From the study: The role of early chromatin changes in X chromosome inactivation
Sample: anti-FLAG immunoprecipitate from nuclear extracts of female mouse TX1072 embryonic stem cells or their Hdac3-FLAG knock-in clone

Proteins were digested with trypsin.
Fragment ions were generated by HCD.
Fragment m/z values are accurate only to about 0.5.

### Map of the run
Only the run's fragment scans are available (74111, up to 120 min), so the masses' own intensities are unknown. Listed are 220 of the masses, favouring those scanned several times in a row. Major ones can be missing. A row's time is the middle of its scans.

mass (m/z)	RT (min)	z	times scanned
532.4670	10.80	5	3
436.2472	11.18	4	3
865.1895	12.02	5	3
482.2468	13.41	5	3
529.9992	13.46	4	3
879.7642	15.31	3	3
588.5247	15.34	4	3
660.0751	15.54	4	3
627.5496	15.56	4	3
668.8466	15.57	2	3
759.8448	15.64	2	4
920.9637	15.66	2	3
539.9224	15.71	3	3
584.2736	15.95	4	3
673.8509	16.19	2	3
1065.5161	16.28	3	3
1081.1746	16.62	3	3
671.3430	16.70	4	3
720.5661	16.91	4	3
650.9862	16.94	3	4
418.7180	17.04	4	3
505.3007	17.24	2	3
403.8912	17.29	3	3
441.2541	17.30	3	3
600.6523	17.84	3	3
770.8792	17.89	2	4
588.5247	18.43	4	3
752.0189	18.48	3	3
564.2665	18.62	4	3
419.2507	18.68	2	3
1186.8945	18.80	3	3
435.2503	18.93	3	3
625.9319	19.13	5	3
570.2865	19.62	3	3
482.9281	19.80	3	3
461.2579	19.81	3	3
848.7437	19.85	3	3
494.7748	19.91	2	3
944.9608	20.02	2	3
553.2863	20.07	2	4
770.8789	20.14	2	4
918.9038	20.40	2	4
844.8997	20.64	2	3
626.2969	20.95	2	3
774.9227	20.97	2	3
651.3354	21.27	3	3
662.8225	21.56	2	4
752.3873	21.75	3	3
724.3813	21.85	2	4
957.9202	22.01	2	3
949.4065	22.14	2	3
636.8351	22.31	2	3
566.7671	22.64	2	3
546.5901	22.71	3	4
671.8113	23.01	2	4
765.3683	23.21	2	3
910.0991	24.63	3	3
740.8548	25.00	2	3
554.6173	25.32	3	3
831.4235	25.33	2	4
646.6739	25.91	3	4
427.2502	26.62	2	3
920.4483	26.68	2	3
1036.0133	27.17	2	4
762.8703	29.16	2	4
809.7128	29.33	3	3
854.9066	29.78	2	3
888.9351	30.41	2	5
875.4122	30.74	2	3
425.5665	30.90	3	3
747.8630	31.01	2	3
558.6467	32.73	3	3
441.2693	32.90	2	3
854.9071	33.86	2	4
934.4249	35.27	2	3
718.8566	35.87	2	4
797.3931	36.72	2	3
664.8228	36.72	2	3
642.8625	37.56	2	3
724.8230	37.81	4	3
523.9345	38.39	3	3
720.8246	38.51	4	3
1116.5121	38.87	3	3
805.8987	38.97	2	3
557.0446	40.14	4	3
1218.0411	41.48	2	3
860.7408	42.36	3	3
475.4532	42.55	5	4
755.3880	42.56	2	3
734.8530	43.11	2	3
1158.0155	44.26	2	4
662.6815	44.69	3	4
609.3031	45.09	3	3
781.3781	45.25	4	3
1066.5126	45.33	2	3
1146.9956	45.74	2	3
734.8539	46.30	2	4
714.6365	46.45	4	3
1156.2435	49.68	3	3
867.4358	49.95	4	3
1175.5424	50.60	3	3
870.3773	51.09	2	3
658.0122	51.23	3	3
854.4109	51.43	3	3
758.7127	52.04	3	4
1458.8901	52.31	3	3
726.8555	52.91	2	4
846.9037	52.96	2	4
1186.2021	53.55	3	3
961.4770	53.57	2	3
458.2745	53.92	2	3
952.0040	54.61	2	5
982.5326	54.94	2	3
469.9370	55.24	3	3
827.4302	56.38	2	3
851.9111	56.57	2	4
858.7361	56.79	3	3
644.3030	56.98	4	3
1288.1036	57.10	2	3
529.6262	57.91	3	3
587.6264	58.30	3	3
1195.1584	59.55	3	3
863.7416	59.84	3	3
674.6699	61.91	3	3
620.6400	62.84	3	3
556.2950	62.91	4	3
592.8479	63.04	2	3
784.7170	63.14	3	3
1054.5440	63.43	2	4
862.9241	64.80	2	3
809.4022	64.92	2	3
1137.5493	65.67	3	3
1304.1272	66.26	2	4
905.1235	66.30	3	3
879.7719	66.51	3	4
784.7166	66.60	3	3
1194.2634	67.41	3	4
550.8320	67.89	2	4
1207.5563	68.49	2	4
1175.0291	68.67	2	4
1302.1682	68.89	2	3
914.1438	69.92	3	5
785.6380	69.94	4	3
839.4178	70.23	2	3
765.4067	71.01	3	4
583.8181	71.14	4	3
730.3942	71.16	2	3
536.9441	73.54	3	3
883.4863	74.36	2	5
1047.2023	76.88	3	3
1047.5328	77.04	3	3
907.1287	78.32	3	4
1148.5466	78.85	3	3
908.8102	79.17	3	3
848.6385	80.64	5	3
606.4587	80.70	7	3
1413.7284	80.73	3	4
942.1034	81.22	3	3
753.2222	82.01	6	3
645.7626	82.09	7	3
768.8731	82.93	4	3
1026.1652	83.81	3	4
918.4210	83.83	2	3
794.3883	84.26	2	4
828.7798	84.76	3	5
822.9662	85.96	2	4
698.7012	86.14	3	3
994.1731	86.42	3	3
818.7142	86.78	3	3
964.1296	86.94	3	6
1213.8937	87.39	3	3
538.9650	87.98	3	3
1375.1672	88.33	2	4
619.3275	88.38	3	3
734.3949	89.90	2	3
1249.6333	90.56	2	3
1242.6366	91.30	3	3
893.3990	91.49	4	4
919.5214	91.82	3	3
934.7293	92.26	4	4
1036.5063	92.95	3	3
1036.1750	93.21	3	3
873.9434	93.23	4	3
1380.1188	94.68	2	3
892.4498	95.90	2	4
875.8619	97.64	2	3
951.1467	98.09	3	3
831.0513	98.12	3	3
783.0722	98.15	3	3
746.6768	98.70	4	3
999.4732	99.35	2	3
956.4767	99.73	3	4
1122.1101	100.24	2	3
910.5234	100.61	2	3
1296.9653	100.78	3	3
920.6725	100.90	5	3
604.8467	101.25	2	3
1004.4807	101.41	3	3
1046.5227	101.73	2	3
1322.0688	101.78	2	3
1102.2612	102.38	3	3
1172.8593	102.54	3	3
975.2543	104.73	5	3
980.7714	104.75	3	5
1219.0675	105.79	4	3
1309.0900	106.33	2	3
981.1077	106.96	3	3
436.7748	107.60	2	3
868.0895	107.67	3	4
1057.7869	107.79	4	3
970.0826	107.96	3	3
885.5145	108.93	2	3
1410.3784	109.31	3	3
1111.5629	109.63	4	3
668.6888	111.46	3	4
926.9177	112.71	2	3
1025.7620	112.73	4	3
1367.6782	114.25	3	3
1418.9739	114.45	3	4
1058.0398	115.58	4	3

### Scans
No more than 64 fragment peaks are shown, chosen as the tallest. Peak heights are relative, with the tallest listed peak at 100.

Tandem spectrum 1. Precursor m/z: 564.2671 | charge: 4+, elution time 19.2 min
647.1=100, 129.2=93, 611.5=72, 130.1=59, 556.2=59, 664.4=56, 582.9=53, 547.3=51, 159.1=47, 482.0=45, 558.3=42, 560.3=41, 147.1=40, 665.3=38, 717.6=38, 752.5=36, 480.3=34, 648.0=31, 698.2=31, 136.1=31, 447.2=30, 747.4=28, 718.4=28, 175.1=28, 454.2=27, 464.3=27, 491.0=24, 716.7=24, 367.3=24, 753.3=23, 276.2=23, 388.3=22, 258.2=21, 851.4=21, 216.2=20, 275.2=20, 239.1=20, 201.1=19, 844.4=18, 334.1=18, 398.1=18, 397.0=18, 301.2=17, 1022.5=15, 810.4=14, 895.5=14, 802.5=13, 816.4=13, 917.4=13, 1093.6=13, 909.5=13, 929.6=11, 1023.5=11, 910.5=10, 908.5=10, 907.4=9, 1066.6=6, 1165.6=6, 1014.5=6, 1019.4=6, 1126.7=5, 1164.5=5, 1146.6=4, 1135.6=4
Fragment annotation: [(147.1, "y1 +K"), (276.2, "y2 +E"), (664.4, "y5 +QPY"), (397.0, "y6^2 +K"), (907.4, "y7 +D"), (454.2, "y7^2"), (1022.5, "y8 +D"), (1093.6, "y9 +A"), (547.3, "y9^2"), (1164.5, "y10 +A"), (582.9, "y10^2"), (747.4, "y13^2 +NNT"), (908.5, "b16^2"), (129.2, "y1-H2O"), (258.2, "y2-H2O"), (1146.6, "y10-H2O"), (558.3, "b5-NH3"), (136.1, "immonium Y"), (159.1, "immonium W"), (1023.5, "y8 isotope")]
Call: KLGEM[Oxidation]WNNTAADDKQPYEK, probability 99%
From: High mobility group protein B1 (Hmgb1, P63158)

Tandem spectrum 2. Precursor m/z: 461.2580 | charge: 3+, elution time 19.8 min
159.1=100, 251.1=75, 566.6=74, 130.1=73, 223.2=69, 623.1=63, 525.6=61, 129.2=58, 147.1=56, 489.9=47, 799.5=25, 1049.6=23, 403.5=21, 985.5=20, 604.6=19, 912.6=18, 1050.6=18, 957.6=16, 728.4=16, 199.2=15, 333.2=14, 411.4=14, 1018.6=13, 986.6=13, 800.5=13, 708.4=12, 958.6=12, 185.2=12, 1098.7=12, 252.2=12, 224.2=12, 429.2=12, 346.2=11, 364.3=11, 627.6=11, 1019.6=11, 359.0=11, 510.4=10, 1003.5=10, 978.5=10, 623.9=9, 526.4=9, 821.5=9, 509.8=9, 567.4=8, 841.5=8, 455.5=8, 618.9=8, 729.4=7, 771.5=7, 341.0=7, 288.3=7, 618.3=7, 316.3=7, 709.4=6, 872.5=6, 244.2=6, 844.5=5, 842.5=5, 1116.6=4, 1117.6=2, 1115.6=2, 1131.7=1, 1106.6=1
Fragment annotation: [(147.1, "y1 +K"), (333.2, "y2 +W"), (1018.6, "y8"), (509.8, "y8^2"), (1131.7, "y9 +I"), (566.6, "y9^2"), (623.1, "y10^2 +L"), (251.1, "b2 +HL"), (364.3, "b3 +I"), (978.5, "b8"), (489.9, "b8^2"), (1049.6, "b9 +A"), (525.6, "b9^2"), (618.3, "b10^2 +W"), (129.2, "y1-H2O"), (130.1, "y1-NH3"), (316.3, "y2-NH3"), (346.2, "b3-H2O"), (223.2, "a2"), (455.5, "precursor-H2O^3"), (159.1, "immonium W"), (1050.6, "b9 isotope")]
Call: HLITVREEAWK, probability 99%
From: Supervillin (Svil, Q8K4L3)

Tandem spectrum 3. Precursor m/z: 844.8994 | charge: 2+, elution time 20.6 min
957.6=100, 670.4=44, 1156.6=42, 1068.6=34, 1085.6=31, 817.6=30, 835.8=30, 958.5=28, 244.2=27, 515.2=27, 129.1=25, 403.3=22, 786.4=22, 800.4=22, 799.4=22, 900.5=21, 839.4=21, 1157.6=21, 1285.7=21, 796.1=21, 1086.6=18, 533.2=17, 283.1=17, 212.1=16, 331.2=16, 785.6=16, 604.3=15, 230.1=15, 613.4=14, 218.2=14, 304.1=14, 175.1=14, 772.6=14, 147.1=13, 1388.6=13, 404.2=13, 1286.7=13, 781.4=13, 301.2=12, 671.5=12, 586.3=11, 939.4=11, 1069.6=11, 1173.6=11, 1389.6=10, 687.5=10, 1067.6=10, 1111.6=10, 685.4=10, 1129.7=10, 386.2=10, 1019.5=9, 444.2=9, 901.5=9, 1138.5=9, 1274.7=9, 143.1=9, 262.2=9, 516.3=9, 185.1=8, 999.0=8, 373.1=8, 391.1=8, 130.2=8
Fragment annotation: [(147.1, "y1 +K"), (218.2, "y2 +A"), (403.3, "y4 +GQ"), (516.3, "y5 +L"), (613.4, "y6 +P"), (670.4, "y7 +G"), (799.4, "y8 +E"), (900.5, "y9 +T"), (957.6, "y10 +G"), (1085.6, "y11 +Q"), (1156.6, "y12 +A"), (1285.7, "y13 +E"), (1388.6, "y14 +C"), (143.1, "b2 +AA"), (230.1, "b3 +S"), (301.2, "b4 +A"), (404.2, "b5 +C"), (533.2, "b6 +E"), (604.3, "b7 +A"), (1019.5, "b11"), (1173.6, "b13 +GP"), (129.1, "y1-H2O"), (1068.6, "y11-NH3"), (212.1, "b3-H2O"), (283.1, "b4-H2O"), (386.2, "b5-H2O"), (515.2, "b6-H2O"), (586.3, "b7-H2O"), (835.8, "precursor-H2O^2"), (671.5, "y7 isotope"), (901.5, "y9 isotope"), (958.5, "y10 isotope"), (1069.6, "y11-NH3 isotope"), (1086.6, "y11 isotope"), (1157.6, "y12 isotope"), (1286.7, "y13 isotope"), (1389.6, "y14 isotope")]
Call: AASACEAQGTEGPLGQAK, probability 99%
From: Unconventional myosin-IXa (Myo9a, Q8C170)

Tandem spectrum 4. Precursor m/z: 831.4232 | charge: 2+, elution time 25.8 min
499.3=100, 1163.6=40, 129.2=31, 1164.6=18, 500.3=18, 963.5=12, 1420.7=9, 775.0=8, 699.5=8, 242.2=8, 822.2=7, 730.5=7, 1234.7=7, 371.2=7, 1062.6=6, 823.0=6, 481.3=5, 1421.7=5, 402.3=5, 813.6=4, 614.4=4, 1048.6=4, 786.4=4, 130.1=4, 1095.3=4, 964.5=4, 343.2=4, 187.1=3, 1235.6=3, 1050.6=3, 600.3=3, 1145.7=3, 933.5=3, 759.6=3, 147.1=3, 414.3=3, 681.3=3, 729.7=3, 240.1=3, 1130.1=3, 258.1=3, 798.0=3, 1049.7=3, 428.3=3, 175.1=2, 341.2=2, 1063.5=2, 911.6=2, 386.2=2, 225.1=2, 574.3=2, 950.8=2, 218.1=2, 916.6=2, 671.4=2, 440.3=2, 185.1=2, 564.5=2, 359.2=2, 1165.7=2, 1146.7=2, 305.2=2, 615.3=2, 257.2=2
Fragment annotation: [(147.1, "y1 +K"), (218.1, "y2 +A"), (305.2, "y3 +S"), (402.3, "y4 +P"), (614.4, "y6 +DP"), (963.5, "y9 +SFD"), (1062.6, "y10 +V"), (1163.6, "y11 +T"), (1234.7, "y12 +A"), (1420.7, "y14 +GE"), (775.0, "y15^2 +K"), (242.2, "b2 +LK"), (428.3, "b4 +GE"), (600.3, "b6 +AT"), (699.5, "b7 +V"), (786.4, "b8 +S"), (933.5, "b9 +F"), (1048.6, "b10 +D"), (129.2, "y1-H2O"), (225.1, "b2-NH3"), (916.6, "b9-NH3"), (671.4, "a7"), (499.3, "y5 or b5"), (615.3, "y6 isotope"), (964.5, "y9 isotope"), (1049.7, "b10 isotope"), (1063.5, "y10 isotope"), (1164.6, "y11 isotope"), (1235.6, "y12 isotope"), (1421.7, "y14 isotope")]
Call: LKGEATVSFDDPPSAK, probability 99%
From: RNA-binding protein FUS (Fus, P56959)

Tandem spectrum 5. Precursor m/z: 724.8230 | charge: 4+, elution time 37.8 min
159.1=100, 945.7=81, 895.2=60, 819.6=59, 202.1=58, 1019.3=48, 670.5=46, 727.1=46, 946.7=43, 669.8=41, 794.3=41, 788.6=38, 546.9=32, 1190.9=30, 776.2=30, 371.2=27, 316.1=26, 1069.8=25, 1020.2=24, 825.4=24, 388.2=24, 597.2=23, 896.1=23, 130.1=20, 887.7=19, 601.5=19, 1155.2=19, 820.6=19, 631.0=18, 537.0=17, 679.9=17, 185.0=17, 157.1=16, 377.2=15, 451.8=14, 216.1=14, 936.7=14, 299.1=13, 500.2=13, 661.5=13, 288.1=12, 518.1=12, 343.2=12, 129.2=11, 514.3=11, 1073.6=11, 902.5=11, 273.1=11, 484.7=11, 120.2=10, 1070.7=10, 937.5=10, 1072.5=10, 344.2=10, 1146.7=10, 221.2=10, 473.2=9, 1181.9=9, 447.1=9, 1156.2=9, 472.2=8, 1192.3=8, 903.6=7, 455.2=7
Fragment annotation: [(377.2, "y3 +TEK"), (514.3, "y4 +H"), (902.5, "y7 +HNH"), (451.8, "y7^2"), (1072.5, "y9 +GL"), (537.0, "y9^2"), (601.5, "y10^2 +E"), (669.8, "y11^2 +H"), (484.7, "y12^3 +L"), (776.2, "y13^2 +V"), (819.6, "y14^2 +S"), (546.9, "y14^3"), (895.2, "y15^2 +C[Trioxidation]"), (597.2, "y15^3"), (945.7, "y16^2 +T"), (1019.3, "y17^2 +F"), (679.9, "y17^3"), (1069.8, "y18^2 +T"), (1155.2, "y20^2 +GN"), (1190.9, "y21^2 +A"), (794.3, "y21^3"), (202.1, "b2 +SN"), (388.2, "b3 +W"), (1192.3, "b21^2"), (129.2, "y1-H2O"), (130.1, "y1-NH3"), (185.0, "b2-NH3"), (500.2, "b4-NH3"), (120.2, "immonium F"), (159.1, "immonium W"), (903.6, "y7 isotope")]
Call: SNWEAGNTFTC[Trioxidation]SVLHEGLHNHHTEK, probability 90%
From: Ig gamma-1 chain C region, membrane-bound form (Ighg1, P01869)

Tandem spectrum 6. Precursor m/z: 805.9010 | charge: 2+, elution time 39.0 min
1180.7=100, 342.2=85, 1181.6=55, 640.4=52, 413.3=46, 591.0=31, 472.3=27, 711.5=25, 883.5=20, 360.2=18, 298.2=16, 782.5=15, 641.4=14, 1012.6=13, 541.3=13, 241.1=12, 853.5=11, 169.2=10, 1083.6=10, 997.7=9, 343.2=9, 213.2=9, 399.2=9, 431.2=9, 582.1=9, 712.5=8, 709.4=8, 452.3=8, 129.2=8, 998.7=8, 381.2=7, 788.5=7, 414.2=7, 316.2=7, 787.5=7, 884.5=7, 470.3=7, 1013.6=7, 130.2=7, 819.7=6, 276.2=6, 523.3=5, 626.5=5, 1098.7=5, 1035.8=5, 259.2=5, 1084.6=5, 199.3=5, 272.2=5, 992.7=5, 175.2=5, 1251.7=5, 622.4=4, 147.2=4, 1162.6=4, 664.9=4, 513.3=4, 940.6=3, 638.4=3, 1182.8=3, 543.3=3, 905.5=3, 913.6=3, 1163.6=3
Fragment annotation: [(147.2, "y1 +K"), (276.2, "y2 +E"), (472.3, "y4 +PV"), (543.3, "y5 +A"), (640.4, "y6 +P"), (711.5, "y7 +A"), (782.5, "y8 +A"), (883.5, "y9 +T"), (1012.6, "y10 +E"), (1083.6, "y11 +A"), (1180.7, "y12 +P"), (591.0, "y12^2"), (1251.7, "y13 +A"), (626.5, "y13^2"), (360.2, "b3 +[Acetyl]-SET"), (431.2, "b4 +A"), (129.2, "y1-H2O"), (622.4, "y6-H2O"), (1162.6, "y12-H2O"), (241.1, "b2-H2O"), (342.2, "b3-H2O"), (413.3, "b4-H2O"), (641.4, "y6 isotope"), (712.5, "y7 isotope"), (884.5, "y9 isotope"), (1013.6, "y10 isotope"), (1084.6, "y11 isotope"), (1181.6, "y12 isotope")]
Call: [Acetyl]-SETAPAETAAPAPVEK, probability 99%
From: Histone H1.5 (H1-5, P43276)

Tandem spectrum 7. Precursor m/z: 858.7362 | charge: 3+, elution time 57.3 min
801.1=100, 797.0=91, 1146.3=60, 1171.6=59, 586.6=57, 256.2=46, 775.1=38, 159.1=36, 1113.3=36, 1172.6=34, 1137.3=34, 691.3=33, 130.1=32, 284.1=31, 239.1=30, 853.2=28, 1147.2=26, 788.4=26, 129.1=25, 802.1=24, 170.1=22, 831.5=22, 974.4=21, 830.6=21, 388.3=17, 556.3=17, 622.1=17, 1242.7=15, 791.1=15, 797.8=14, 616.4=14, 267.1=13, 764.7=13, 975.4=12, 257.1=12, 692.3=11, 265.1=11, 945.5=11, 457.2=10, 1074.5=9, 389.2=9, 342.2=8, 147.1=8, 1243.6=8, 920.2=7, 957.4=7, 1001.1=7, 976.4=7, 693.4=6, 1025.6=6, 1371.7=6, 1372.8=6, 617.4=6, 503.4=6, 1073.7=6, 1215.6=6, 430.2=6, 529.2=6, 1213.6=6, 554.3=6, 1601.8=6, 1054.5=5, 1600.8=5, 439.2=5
Fragment annotation: [(147.1, "y1 +K"), (388.3, "y3 +LK"), (503.4, "y4 +D"), (616.4, "y5 +L"), (830.6, "y7 +VD"), (945.5, "y8 +D"), (1074.5, "y9 +E"), (1171.6, "y10 +P"), (586.6, "y10^2"), (1242.7, "y11 +A"), (622.1, "y11^2"), (1371.7, "y12 +E"), (1600.8, "y14 +KT"), (801.1, "y14^2"), (1146.3, "y20^2"), (764.7, "y20^3"), (797.0, "y21^3 +P"), (284.1, "b2 +WP"), (974.4, "b8"), (129.1, "y1-H2O"), (130.1, "y1-NH3"), (1137.3, "y20-H2O^2"), (267.1, "b2-NH3"), (256.2, "a2"), (159.1, "immonium W"), (617.4, "y5 isotope"), (1172.6, "y10 isotope"), (1243.6, "y11 isotope"), (1372.8, "y12 isotope"), (1601.8, "y14 isotope")]
Call: WPPEDDVC[Dioxidation]KTEAPEDVDLDLKK, probability 85%; else none of these, probability 15%
From: LIM domain and actin-binding protein 1 (Lima1, Q9ERG0)

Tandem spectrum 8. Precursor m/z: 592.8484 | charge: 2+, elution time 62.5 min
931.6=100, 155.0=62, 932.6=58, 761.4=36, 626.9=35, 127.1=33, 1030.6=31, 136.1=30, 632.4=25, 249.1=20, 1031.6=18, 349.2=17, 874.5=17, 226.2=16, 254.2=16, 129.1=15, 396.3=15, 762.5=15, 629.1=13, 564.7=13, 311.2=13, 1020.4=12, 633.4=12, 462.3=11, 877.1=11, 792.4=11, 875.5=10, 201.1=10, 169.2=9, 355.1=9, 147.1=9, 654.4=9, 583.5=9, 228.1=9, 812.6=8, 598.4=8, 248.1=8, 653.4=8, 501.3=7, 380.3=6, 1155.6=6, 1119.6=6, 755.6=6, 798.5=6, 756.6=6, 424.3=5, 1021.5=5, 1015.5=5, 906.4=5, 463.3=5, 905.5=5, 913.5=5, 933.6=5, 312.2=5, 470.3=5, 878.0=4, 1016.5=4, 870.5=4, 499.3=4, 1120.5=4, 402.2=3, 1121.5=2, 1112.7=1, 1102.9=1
Fragment annotation: [(147.1, "y1 +K"), (248.1, "y2 +T"), (349.2, "y3 +T"), (462.3, "y4 +L"), (632.4, "y6 +GL"), (761.4, "y7 +E"), (874.5, "y8 +L"), (931.6, "y9 +G"), (1030.6, "y10 +V"), (564.7, "y11^2 +P"), (155.0, "b2 +GP"), (254.2, "b3 +V"), (311.2, "b4 +G"), (424.3, "b5 +L"), (129.1, "y1-H2O"), (913.5, "y9-H2O"), (127.1, "a2"), (226.2, "a3"), (396.3, "a5"), (633.4, "y6 isotope"), (762.5, "y7 isotope"), (875.5, "y8 isotope"), (932.6, "y9 isotope"), (1031.6, "y10 isotope")]
Call: GPVGLEGLLTTK, probability 99%
From: Delta-1-pyrroline-5-carboxylate synthase (Aldh18a1, Q9Z110)

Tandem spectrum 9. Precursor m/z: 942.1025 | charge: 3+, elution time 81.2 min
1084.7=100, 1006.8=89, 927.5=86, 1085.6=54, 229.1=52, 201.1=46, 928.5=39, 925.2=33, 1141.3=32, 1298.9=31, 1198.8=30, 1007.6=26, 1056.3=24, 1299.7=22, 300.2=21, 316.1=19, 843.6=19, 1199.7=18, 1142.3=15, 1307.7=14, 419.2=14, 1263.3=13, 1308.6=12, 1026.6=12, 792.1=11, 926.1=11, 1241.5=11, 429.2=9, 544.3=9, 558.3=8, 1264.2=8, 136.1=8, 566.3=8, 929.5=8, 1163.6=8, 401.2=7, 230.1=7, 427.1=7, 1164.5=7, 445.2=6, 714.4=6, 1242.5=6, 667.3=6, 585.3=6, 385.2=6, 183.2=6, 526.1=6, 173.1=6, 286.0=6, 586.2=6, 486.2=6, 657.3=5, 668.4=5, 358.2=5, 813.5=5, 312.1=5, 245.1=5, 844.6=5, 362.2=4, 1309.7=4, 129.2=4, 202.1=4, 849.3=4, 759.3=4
Fragment annotation: [(362.2, "y4"), (419.2, "y5 +G"), (566.3, "y6 +F"), (667.3, "y7 +T"), (927.5, "y9 +PY"), (1026.6, "y10 +V"), (1163.6, "y11 +H"), (1307.7, "y13 +GS"), (792.1, "y15^2 +FQ"), (843.6, "y16^2 +C"), (925.2, "y17^2 +Y"), (1006.8, "y18^2 +Y"), (1056.3, "y19^2 +V"), (1084.7, "y20^2 +G"), (1141.3, "y21^2 +L"), (1198.8, "y22^2 +D"), (1263.3, "y23^2 +E"), (1298.9, "y24^2 +A"), (229.1, "b2 +VE"), (300.2, "b3 +A"), (429.2, "b4 +E"), (544.3, "b5 +D"), (657.3, "b6 +L"), (714.4, "b7 +G"), (813.5, "b8 +V"), (759.3, "b13^2"), (129.2, "y1-H2O"), (526.1, "b5-H2O"), (201.1, "a2"), (136.1, "immonium Y"), (928.5, "y9 isotope"), (1164.5, "y11 isotope"), (1308.6, "y13 isotope")]
Call: VEAEDLGVYYCFQGSHVPYTFGGGTK, probability 99%
From: a variant or close relative of IgE L chain kappa (A0A0D5ZY64)

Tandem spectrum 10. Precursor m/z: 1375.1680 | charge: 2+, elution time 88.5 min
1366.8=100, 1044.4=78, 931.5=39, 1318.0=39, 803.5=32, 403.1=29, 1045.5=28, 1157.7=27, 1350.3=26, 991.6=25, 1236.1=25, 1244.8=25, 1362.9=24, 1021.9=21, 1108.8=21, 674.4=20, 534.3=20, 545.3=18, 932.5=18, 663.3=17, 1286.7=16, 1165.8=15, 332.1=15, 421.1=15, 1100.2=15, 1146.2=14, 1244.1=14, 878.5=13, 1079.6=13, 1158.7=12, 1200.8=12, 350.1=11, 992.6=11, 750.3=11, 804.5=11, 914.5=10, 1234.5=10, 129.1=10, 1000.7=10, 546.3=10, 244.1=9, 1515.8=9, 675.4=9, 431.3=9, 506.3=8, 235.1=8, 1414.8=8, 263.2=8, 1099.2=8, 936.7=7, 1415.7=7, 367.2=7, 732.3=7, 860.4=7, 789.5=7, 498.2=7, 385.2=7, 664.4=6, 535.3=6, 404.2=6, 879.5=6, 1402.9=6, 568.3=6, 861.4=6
Fragment annotation: [(431.3, "y3 +RQK"), (545.3, "y4 +N"), (674.4, "y5 +E"), (803.5, "y6 +E"), (931.5, "y7 +Q"), (1157.7, "y9 +LL"), (1286.7, "y10 +E"), (1414.8, "y11 +Q"), (1515.8, "y12 +T"), (936.7, "y15^2 +LQD"), (1000.7, "y16^2 +Q"), (1108.8, "y18^2 +ES"), (1200.8, "y20^2 +AL"), (1244.1, "y21^2 +S"), (1318.0, "y22^2 +F"), (263.2, "b2 +DF"), (350.1, "b3 +S"), (421.1, "b4 +A"), (534.3, "b5 +L"), (663.3, "b6 +E"), (750.3, "b7 +S"), (878.5, "b8 +Q"), (991.6, "b9 +L"), (1234.5, "b11 +QD"), (129.1, "y1-H2O"), (914.5, "y7-NH3"), (332.1, "b3-H2O"), (403.1, "b4-H2O"), (732.3, "b7-H2O"), (860.4, "b8-H2O"), (235.1, "a2"), (506.3, "a5"), (1044.4, "y17^2 or y8"), (535.3, "b5 isotope"), (664.4, "b6 isotope"), (675.4, "y5 isotope"), (804.5, "y6 isotope"), (879.5, "b8 isotope"), (932.5, "y7 isotope"), (992.6, "b9 isotope"), (1158.7, "y9 isotope"), (1415.7, "y11 isotope")]
Call: DFSALESQLQDTQELLQEENRQK, probability 99%
From: Myosin-9 (Myh9, Q8VDD5)

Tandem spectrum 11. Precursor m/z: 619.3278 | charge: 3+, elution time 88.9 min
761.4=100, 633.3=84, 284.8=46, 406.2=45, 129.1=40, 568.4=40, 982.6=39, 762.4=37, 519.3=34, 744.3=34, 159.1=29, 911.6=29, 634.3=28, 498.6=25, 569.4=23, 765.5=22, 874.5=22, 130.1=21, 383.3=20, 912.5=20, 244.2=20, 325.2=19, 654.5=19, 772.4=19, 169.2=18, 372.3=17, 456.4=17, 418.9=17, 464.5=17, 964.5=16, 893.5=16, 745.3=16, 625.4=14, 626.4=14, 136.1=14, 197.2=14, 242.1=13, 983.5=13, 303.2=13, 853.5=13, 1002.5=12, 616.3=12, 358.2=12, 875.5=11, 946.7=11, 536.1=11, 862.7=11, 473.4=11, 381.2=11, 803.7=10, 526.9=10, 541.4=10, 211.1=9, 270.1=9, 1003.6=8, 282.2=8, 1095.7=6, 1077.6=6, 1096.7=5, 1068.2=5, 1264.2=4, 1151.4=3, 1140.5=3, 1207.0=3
Fragment annotation: [(303.2, "y3 +AGR"), (406.2, "y4 +C"), (519.3, "y5 +L"), (633.3, "y6 +N"), (761.4, "y7 +Q"), (381.2, "y7^2"), (874.5, "y8 +I"), (473.4, "y9^2 +A"), (1002.5, "y10 +G"), (270.1, "b3 +TPA"), (383.3, "b4 +I"), (625.4, "b6 +LE"), (911.6, "b10"), (456.4, "b10^2"), (982.6, "b11 +A"), (1095.7, "b12 +I"), (744.3, "y7-NH3"), (765.5, "b8-H2O"), (418.9, "b9-H2O^2"), (893.5, "b10-H2O"), (964.5, "b11-H2O"), (1077.6, "b12-H2O"), (242.1, "a3"), (616.3, "y13^2 or y6-NH3"), (634.3, "y6 isotope"), (745.3, "y7-NH3 isotope"), (762.4, "y7 isotope"), (875.5, "y8 isotope"), (912.5, "b10 isotope"), (983.5, "b11 isotope"), (1003.6, "y10 isotope"), (1096.7, "b12 isotope")]
Call: TPAILEASAGAIQNLCAGR, probability 99%
From: Catenin delta-1 (Ctnnd1, P30999)

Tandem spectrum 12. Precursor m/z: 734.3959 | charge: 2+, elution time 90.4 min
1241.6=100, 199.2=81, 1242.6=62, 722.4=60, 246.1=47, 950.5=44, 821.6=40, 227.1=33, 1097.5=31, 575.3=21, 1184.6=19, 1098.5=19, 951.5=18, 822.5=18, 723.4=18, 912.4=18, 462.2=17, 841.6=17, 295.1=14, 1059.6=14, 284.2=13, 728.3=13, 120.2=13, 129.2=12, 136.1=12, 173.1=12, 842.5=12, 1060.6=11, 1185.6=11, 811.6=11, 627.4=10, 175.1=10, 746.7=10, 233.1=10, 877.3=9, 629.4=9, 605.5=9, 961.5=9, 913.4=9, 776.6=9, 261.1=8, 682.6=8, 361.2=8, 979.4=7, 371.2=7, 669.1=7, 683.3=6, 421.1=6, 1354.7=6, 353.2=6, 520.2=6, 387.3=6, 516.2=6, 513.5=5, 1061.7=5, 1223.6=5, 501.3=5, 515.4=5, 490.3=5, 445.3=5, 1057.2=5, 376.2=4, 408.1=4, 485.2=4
Fragment annotation: [(175.1, "y1 +R"), (246.1, "y2 +A"), (361.2, "y3 +D"), (462.2, "y4 +T"), (575.3, "y5 +I"), (722.4, "y6 +F"), (821.6, "y7 +V"), (950.5, "y8 +E"), (1097.5, "y9 +F"), (1184.6, "y10 +S"), (1241.6, "y11 +G"), (1354.7, "y12 +L"), (227.1, "b2 +LL"), (284.2, "b3 +G"), (371.2, "b4 +S"), (445.3, "y4-NH3"), (1223.6, "y11-H2O"), (501.3, "b5-NH3"), (629.4, "b6-H2O"), (728.3, "b7-H2O"), (199.2, "a2"), (490.3, "a5"), (120.2, "immonium F"), (723.4, "y6 isotope"), (822.5, "y7 isotope"), (951.5, "y8 isotope"), (1098.5, "y9 isotope"), (1185.6, "y10 isotope"), (1242.6, "y11 isotope")]
Call: LLGSFEVFITDAR, probability 99%
From: Ribosomal L1 domain-containing protein 1 (Rsl1d1, Q8BVY0)

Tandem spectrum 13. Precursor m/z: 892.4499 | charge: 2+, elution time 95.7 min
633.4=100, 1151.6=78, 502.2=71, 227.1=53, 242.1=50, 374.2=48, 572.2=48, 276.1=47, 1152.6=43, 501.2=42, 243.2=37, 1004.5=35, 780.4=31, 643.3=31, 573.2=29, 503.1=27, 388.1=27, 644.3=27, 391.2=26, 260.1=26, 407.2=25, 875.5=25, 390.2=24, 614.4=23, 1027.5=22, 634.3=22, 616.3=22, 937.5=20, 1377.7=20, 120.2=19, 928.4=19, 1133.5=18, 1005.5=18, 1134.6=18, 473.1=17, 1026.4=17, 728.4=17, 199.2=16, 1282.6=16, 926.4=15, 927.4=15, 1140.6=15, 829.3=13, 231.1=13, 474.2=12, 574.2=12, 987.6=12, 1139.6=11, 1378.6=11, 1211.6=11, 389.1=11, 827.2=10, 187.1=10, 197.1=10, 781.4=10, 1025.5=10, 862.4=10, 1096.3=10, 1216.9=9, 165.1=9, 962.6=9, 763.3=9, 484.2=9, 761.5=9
Fragment annotation: [(260.1, "y2 +QL"), (407.2, "y3 +F"), (633.4, "y5 +PE"), (780.4, "y6 +F"), (614.4, "b6"), (728.4, "b7 +N"), (875.5, "b8 +F"), (1004.5, "b9 +E"), (1151.6, "b10 +F"), (1377.7, "b12 +PE"), (242.1, "y2-H2O"), (390.2, "y3-NH3"), (616.3, "y5-NH3"), (763.3, "y6-NH3"), (197.1, "b2-H2O"), (987.6, "b9-NH3"), (1133.5, "b10-H2O"), (187.1, "a2"), (120.2, "immonium F"), (634.3, "y5 isotope"), (781.4, "y6 isotope"), (1005.5, "b9 isotope"), (1152.6, "b10 isotope"), (1378.6, "b12 isotope")]
Call: LTGKDVNFEFPEFQL, probability 99%
From: Small ribosomal subunit protein eS7 (Rps7, P62082)

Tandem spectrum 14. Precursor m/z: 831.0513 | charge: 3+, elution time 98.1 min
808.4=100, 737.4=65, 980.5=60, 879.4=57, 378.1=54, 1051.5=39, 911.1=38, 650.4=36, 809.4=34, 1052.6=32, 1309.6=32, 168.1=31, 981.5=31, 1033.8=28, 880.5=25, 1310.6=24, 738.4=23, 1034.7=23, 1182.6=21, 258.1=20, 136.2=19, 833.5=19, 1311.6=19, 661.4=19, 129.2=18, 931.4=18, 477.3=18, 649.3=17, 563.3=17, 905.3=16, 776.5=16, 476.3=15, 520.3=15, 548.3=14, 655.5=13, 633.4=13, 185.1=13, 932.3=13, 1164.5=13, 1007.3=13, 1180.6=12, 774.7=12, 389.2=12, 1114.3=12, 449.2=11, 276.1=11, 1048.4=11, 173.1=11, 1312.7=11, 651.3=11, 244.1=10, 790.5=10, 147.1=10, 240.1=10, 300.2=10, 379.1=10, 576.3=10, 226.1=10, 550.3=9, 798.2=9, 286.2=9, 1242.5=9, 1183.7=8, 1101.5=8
Fragment annotation: [(147.1, "y1 +K"), (276.1, "y2 +E"), (389.2, "y3 +L"), (476.3, "y4 +S"), (563.3, "y5 +S"), (650.4, "y6 +S"), (737.4, "y7 +S"), (808.4, "y8 +A"), (879.4, "y9 +A"), (980.5, "y10 +T"), (1051.5, "y11 +A"), (1309.6, "y13 +E[Dehydrated]M[Oxidation]"), (655.5, "y13^2"), (1007.3, "y19^2"), (550.3, "b5"), (1182.6, "b10"), (129.2, "y1-H2O"), (258.1, "y2-H2O"), (633.4, "y6-NH3"), (790.5, "y8-H2O"), (833.5, "b15-H2O^2"), (1180.6, "y12-H2O or y22-H2O^2"), (136.2, "immonium Y"), (651.3, "y6 isotope"), (738.4, "y7 isotope"), (809.4, "y8 isotope"), (880.5, "y9 isotope"), (981.5, "y10 isotope"), (1052.6, "y11 isotope"), (1183.7, "b10 isotope"), (1310.6, "y13 isotope")]
Call: LCYVALDFEQE[Dehydrated]M[Oxidation]ATAASSSSLEK, probability 50%; else LCYVALD[Dehydrated]FEQEM[Oxidation]ATAASSSSLEK, probability 20%; else LCYVALDFE[Dehydrated]QEM[Oxidation]ATAASSSSLEK, probability 15%; else none of these, probability 15%
From: Actin, cytoplasmic 1 (Actb, P60710) (or a close relative)

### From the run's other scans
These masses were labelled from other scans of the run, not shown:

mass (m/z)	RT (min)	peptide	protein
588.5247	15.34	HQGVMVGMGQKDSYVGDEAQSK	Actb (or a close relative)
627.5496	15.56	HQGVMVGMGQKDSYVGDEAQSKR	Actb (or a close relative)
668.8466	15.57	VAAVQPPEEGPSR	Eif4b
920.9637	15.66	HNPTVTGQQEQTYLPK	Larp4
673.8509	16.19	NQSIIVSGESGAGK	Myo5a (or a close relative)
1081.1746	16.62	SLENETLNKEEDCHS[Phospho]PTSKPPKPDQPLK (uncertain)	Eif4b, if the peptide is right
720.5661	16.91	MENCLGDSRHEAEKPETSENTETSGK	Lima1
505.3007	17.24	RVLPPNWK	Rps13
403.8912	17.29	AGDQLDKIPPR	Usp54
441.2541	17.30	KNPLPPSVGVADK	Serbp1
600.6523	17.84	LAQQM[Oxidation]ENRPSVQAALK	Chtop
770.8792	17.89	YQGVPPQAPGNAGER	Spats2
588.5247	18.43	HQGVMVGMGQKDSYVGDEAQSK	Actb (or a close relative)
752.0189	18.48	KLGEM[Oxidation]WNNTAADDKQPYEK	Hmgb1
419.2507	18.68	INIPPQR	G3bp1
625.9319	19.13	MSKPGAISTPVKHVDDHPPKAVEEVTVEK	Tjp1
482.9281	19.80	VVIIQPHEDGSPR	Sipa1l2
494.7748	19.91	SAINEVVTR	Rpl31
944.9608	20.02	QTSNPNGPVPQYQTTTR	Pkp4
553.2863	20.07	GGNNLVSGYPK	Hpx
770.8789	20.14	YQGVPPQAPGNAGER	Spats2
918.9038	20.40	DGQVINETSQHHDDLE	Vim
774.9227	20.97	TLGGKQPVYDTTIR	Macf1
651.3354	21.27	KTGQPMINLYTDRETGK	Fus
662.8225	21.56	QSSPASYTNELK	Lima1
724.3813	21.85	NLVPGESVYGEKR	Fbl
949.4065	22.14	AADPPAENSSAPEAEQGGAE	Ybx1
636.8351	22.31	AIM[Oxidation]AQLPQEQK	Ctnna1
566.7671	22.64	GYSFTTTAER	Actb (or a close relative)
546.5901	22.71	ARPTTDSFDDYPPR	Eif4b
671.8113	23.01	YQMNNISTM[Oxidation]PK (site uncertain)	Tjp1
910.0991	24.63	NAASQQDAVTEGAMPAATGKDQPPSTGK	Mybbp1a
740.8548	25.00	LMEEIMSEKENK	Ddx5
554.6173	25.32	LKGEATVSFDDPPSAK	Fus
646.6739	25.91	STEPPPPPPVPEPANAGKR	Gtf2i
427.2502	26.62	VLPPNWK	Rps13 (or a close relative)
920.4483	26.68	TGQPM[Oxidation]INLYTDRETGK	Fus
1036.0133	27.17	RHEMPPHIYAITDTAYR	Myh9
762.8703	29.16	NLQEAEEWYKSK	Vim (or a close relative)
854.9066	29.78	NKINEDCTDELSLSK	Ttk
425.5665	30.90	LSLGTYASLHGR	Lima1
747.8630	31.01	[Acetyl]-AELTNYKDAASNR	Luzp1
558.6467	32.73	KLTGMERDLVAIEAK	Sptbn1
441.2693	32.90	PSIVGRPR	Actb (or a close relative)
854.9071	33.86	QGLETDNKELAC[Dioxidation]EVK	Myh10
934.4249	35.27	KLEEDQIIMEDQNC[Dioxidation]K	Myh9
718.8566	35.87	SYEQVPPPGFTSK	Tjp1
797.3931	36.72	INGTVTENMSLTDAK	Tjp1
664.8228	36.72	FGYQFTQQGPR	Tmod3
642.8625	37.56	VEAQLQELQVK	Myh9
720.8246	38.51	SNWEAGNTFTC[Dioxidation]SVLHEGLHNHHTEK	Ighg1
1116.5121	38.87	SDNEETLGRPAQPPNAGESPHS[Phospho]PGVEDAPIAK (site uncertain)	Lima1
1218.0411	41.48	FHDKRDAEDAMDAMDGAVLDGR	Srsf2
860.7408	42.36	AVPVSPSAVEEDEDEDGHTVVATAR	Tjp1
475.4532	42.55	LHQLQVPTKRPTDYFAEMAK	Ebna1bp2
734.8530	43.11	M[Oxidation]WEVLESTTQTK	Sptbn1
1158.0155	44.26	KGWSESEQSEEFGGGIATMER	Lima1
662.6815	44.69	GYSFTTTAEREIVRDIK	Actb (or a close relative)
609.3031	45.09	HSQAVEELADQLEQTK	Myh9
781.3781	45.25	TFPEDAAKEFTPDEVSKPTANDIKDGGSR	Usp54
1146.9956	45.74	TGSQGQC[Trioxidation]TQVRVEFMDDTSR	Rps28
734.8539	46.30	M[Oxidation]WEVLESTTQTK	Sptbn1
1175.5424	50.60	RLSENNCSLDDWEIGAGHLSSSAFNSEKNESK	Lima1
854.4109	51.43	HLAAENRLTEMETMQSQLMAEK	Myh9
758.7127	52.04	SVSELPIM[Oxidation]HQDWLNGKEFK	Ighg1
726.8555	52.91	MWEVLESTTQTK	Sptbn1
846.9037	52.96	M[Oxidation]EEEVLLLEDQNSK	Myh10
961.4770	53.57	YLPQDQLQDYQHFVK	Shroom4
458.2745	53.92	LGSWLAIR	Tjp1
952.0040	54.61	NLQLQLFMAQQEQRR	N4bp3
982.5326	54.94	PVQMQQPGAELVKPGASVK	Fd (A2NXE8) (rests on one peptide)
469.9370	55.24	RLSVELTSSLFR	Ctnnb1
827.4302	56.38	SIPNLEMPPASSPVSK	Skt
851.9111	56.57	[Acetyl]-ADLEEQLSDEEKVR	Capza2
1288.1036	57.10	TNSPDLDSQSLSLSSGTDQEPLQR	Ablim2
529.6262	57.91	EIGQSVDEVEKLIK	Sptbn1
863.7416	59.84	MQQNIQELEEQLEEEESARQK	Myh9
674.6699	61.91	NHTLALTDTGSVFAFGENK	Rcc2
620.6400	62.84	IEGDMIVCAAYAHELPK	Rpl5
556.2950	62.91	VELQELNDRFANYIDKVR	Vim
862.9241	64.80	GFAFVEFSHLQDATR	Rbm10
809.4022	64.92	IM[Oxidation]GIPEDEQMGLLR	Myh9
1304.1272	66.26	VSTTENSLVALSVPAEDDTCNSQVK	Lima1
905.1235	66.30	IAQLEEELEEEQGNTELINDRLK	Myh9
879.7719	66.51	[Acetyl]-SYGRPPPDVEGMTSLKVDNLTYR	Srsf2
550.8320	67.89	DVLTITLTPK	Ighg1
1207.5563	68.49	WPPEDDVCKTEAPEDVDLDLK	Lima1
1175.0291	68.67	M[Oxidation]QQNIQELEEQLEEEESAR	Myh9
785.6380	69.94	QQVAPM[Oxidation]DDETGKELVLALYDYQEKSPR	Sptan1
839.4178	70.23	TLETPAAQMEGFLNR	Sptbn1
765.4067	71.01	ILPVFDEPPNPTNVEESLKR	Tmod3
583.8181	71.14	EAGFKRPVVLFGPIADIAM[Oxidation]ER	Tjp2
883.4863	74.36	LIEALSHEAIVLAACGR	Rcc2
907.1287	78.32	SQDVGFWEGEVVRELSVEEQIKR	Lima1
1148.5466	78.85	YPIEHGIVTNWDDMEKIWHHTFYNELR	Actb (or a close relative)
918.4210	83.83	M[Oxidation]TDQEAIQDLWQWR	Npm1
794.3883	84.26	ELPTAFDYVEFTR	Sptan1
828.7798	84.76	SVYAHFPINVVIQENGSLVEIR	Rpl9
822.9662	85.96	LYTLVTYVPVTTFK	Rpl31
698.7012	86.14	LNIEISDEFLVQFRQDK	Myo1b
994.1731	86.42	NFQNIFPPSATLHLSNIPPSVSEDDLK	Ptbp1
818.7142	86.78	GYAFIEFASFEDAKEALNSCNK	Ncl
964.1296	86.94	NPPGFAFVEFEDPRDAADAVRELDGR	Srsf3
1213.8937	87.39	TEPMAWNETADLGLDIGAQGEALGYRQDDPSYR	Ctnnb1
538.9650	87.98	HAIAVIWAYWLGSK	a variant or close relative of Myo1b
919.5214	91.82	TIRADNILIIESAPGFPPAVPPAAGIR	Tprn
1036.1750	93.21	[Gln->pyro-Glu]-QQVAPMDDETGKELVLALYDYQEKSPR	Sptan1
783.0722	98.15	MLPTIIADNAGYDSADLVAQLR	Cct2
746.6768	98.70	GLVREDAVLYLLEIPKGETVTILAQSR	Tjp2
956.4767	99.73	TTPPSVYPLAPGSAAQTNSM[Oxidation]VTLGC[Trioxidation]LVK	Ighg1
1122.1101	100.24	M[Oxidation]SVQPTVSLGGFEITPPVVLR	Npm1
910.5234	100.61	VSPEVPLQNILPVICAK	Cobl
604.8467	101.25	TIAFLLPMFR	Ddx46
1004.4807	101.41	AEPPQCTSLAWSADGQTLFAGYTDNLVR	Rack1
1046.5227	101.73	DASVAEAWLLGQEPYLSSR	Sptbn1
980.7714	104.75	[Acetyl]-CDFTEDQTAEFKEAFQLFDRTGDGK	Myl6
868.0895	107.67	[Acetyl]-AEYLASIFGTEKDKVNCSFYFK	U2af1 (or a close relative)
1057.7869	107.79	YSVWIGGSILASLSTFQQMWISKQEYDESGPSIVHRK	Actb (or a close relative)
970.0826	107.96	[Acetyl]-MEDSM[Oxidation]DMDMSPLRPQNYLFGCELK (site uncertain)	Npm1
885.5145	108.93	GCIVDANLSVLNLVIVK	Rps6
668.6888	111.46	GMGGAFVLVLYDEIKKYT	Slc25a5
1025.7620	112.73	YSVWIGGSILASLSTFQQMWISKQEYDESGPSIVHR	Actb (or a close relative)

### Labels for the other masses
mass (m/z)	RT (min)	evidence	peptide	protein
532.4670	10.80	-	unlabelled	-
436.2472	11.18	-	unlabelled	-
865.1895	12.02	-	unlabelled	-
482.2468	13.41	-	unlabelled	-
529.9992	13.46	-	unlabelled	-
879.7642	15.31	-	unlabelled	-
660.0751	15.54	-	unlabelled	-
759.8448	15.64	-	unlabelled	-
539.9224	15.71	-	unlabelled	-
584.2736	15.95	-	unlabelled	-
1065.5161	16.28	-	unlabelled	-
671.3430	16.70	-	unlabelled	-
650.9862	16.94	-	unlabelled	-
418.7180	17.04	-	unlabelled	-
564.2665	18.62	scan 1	KLGEM[Oxidation]WNNTAADDKQPYEK	Hmgb1
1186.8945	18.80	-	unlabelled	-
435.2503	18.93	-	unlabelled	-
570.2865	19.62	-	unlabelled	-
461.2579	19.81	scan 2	HLITVREEAWK	Svil
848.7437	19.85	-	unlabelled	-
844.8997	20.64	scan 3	AASACEAQGTEGPLGQAK	Myo9a
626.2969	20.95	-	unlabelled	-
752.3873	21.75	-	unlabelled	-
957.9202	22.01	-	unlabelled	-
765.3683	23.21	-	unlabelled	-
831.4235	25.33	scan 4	LKGEATVSFDDPPSAK	Fus
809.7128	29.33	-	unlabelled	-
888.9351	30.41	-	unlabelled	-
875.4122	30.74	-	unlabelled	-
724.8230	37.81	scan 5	SNWEAGNTFTC[Trioxidation]SVLHEGLHNHHTEK	Ighg1
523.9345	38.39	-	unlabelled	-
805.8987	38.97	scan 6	[Acetyl]-SETAPAETAAPAPVEK	H1-5
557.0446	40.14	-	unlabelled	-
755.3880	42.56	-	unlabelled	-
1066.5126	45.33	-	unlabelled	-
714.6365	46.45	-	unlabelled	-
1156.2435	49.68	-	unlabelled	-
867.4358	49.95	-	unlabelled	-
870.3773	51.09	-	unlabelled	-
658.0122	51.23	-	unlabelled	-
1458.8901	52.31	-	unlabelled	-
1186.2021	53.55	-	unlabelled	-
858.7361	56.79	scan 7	WPPEDDVC[Dioxidation]KTEAPEDVDLDLKK	Lima1
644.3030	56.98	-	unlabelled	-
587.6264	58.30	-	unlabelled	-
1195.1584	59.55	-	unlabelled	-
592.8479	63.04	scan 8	GPVGLEGLLTTK	Aldh18a1
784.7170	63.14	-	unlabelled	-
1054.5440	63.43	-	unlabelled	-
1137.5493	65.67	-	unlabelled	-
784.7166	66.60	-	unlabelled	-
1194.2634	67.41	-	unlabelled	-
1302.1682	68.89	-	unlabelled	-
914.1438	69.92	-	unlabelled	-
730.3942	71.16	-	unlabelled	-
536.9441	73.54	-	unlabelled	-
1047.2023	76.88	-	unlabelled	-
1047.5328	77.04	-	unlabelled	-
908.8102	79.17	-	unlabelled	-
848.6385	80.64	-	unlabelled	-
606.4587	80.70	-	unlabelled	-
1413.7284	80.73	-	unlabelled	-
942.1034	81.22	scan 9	VEAEDLGVYYCFQGSHVPYTFGGGTK	a variant or close relative of IgE L chain kappa (A0A0D5ZY64)
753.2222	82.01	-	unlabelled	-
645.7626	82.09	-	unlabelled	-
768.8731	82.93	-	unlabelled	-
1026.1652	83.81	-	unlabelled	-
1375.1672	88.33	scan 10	DFSALESQLQDTQELLQEENRQK	Myh9
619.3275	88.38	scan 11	TPAILEASAGAIQNLCAGR	Ctnnd1
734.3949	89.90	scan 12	LLGSFEVFITDAR	Rsl1d1
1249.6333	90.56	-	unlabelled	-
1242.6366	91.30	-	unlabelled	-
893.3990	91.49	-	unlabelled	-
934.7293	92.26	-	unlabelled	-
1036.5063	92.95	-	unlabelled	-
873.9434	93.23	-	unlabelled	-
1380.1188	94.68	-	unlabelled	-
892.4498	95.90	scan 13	LTGKDVNFEFPEFQL	Rps7
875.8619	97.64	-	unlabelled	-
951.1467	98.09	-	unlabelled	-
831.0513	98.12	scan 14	LCYVALDFEQE[Dehydrated]M[Oxidation]ATAASSSSLEK (site uncertain)	Actb (or a close relative)
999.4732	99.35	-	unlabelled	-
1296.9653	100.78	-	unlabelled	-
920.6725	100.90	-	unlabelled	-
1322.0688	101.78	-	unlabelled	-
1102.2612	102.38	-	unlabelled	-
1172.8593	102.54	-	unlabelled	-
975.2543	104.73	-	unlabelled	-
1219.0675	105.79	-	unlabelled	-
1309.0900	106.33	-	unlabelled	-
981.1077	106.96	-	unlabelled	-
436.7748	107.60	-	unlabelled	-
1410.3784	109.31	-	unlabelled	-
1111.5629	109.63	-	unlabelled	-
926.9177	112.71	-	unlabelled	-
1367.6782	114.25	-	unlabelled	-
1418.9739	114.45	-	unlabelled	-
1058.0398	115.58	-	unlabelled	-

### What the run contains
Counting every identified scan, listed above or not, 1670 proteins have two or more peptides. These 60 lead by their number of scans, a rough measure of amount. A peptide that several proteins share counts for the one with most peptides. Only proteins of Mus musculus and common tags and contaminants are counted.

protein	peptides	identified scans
Actin, cytoplasmic 1 (Actb, P60710)	90	1386
Myosin-9 (Myh9, Q8VDD5)	191	691
Spectrin beta chain, non-erythrocytic 1 (Sptbn1, Q62261)	200	521
Spectrin alpha chain, non-erythrocytic 1 (Sptan1, P16546)	160	347
LIM domain and actin-binding protein 1 (Lima1, Q9ERG0)	66	329
Myosin-10 (Myh10, Q61879)	139	325
Vimentin (Vim, P20152)	63	262
Tight junction protein 1 (Tjp1, P39447)	94	258
Microtubule-actin cross-linking factor 1, isoforms 1/2/3/4 (Macf1, Q9QXZ0)	169	244
Tight junction protein 2 (Tjp2, Q9Z0U1)	73	221
Plectin (Plec, Q9QXS1)	138	205
Protein Shroom2 (Shroom2, A2ALU4)	95	205
Supervillin (Svil, Q8K4L3)	99	189
Sickle tail protein (Skt, A2AQ25)	83	181
Unconventional myosin-XVIIIa (Myo18a, Q9JMH9)	95	147
Catenin alpha-1 (Ctnna1, P26231)	64	138
Unconventional myosin-Va (Myo5a, Q99104)	81	135
Myb-binding protein 1A (Mybbp1a, Q7TPV4)	64	127
Ig gamma-1 chain C region, membrane-bound form (Ighg1, P01869)	24	125
THO complex subunit 4 (Alyref, O08583)	16	125
ADP/ATP translocase 2 (Slc25a5, P51881)	39	124
Catenin delta-1 (Ctnnd1, P30999)	63	120
Nucleolin (Ncl, P09405)	45	118
Signal-induced proliferation-associated 1-like protein 1 (Sipa1l1, Q8C0T5)	66	115
MICOS complex subunit Mic60 (Immt, Q8CAQ8)	50	105
Afadin (Afdn, Q9QZQ1)	60	104
Protein flightless-1 homolog (Flii, Q9JJ28)	52	102
Protein phosphatase 1 regulatory subunit 12A (Ppp1r12a, Q9DBR7)	50	102
General transcription factor II-I (Gtf2i, Q9ESZ8)	64	100
Unconventional myosin-Ib (Myo1b, P46735)	60	99
Probable ATP-dependent RNA helicase DDX46 (Ddx46, Q569Z5)	54	99
Rho GTPase-activating protein 21 (Arhgap21, Q6DFV3)	59	95
Pleckstrin homology domain-containing family A member 7 (Plekha7, Q3UIL6)	49	93
Nucleophosmin (Npm1, Q61937)	15	93
Protein Shroom3 (Shroom3, Q9QXN0)	56	91
Protein RCC2 (Rcc2, Q8BK67)	37	90
Monofunctional C1-tetrahydrofolate synthase, mitochondrial (Mthfd1l, Q3V3R1)	56	89
Spectrin beta chain (Sptbn2, Q68FG2)	66	88
Midasin (Mdn1, A2ANY6)	71	87
LIM domain only 7 (Lmo7, E9PYF4)	57	85
Leucine zipper protein 1 (Luzp1, Q8R4U7)	55	84
Signal-induced proliferation-associated 1-like protein 3 (Sipa1l3, G3X9J0)	59	83
Liprin-beta-1 (Ppfibp1, Q8C8U0)	50	83
PALM2-AKAP2 fusion protein (Pakap, O54931)	34	82
Plakophilin-4 (Pkp4, Q68FH0)	52	81
Filamin-B (Flnb, Q80X90)	54	79
Heterogeneous nuclear ribonucleoprotein U (Hnrnpu, Q8VEK3)	34	79
Signal-induced proliferation-associated 1-like protein 2 (Sipa1l2, Q80TE4)	52	77
ATP-dependent RNA helicase DDX3X (Ddx3x, Q62167)	37	75
Nucleolar RNA helicase 2 (Ddx21, Q9JIK5)	41	74
Heat shock cognate 71 kDa protein (Hspa8, P63017)	36	74
Kinesin-like protein KIF23 (Kif23, E9Q5G3)	41	73
Protein cordon-bleu (Cobl, Q5NBX1)	37	73
Small ribosomal subunit protein RACK1 (Rack1, P68040)	33	73
Unconventional myosin-X (Myo10, F8VQB6)	50	71
Nestin (Nes, Q6P5H2)	47	71
MORC family CW-type zinc finger protein 3 (Morc3, F7BJB9)	43	71
DENN domain-containing protein 2B (Dennd2b, Q924W7)	46	70
Protein scribble homolog (Scrib, Q80U72)	46	70
Cytospin-A (Specc1l, Q2KN98)	44	70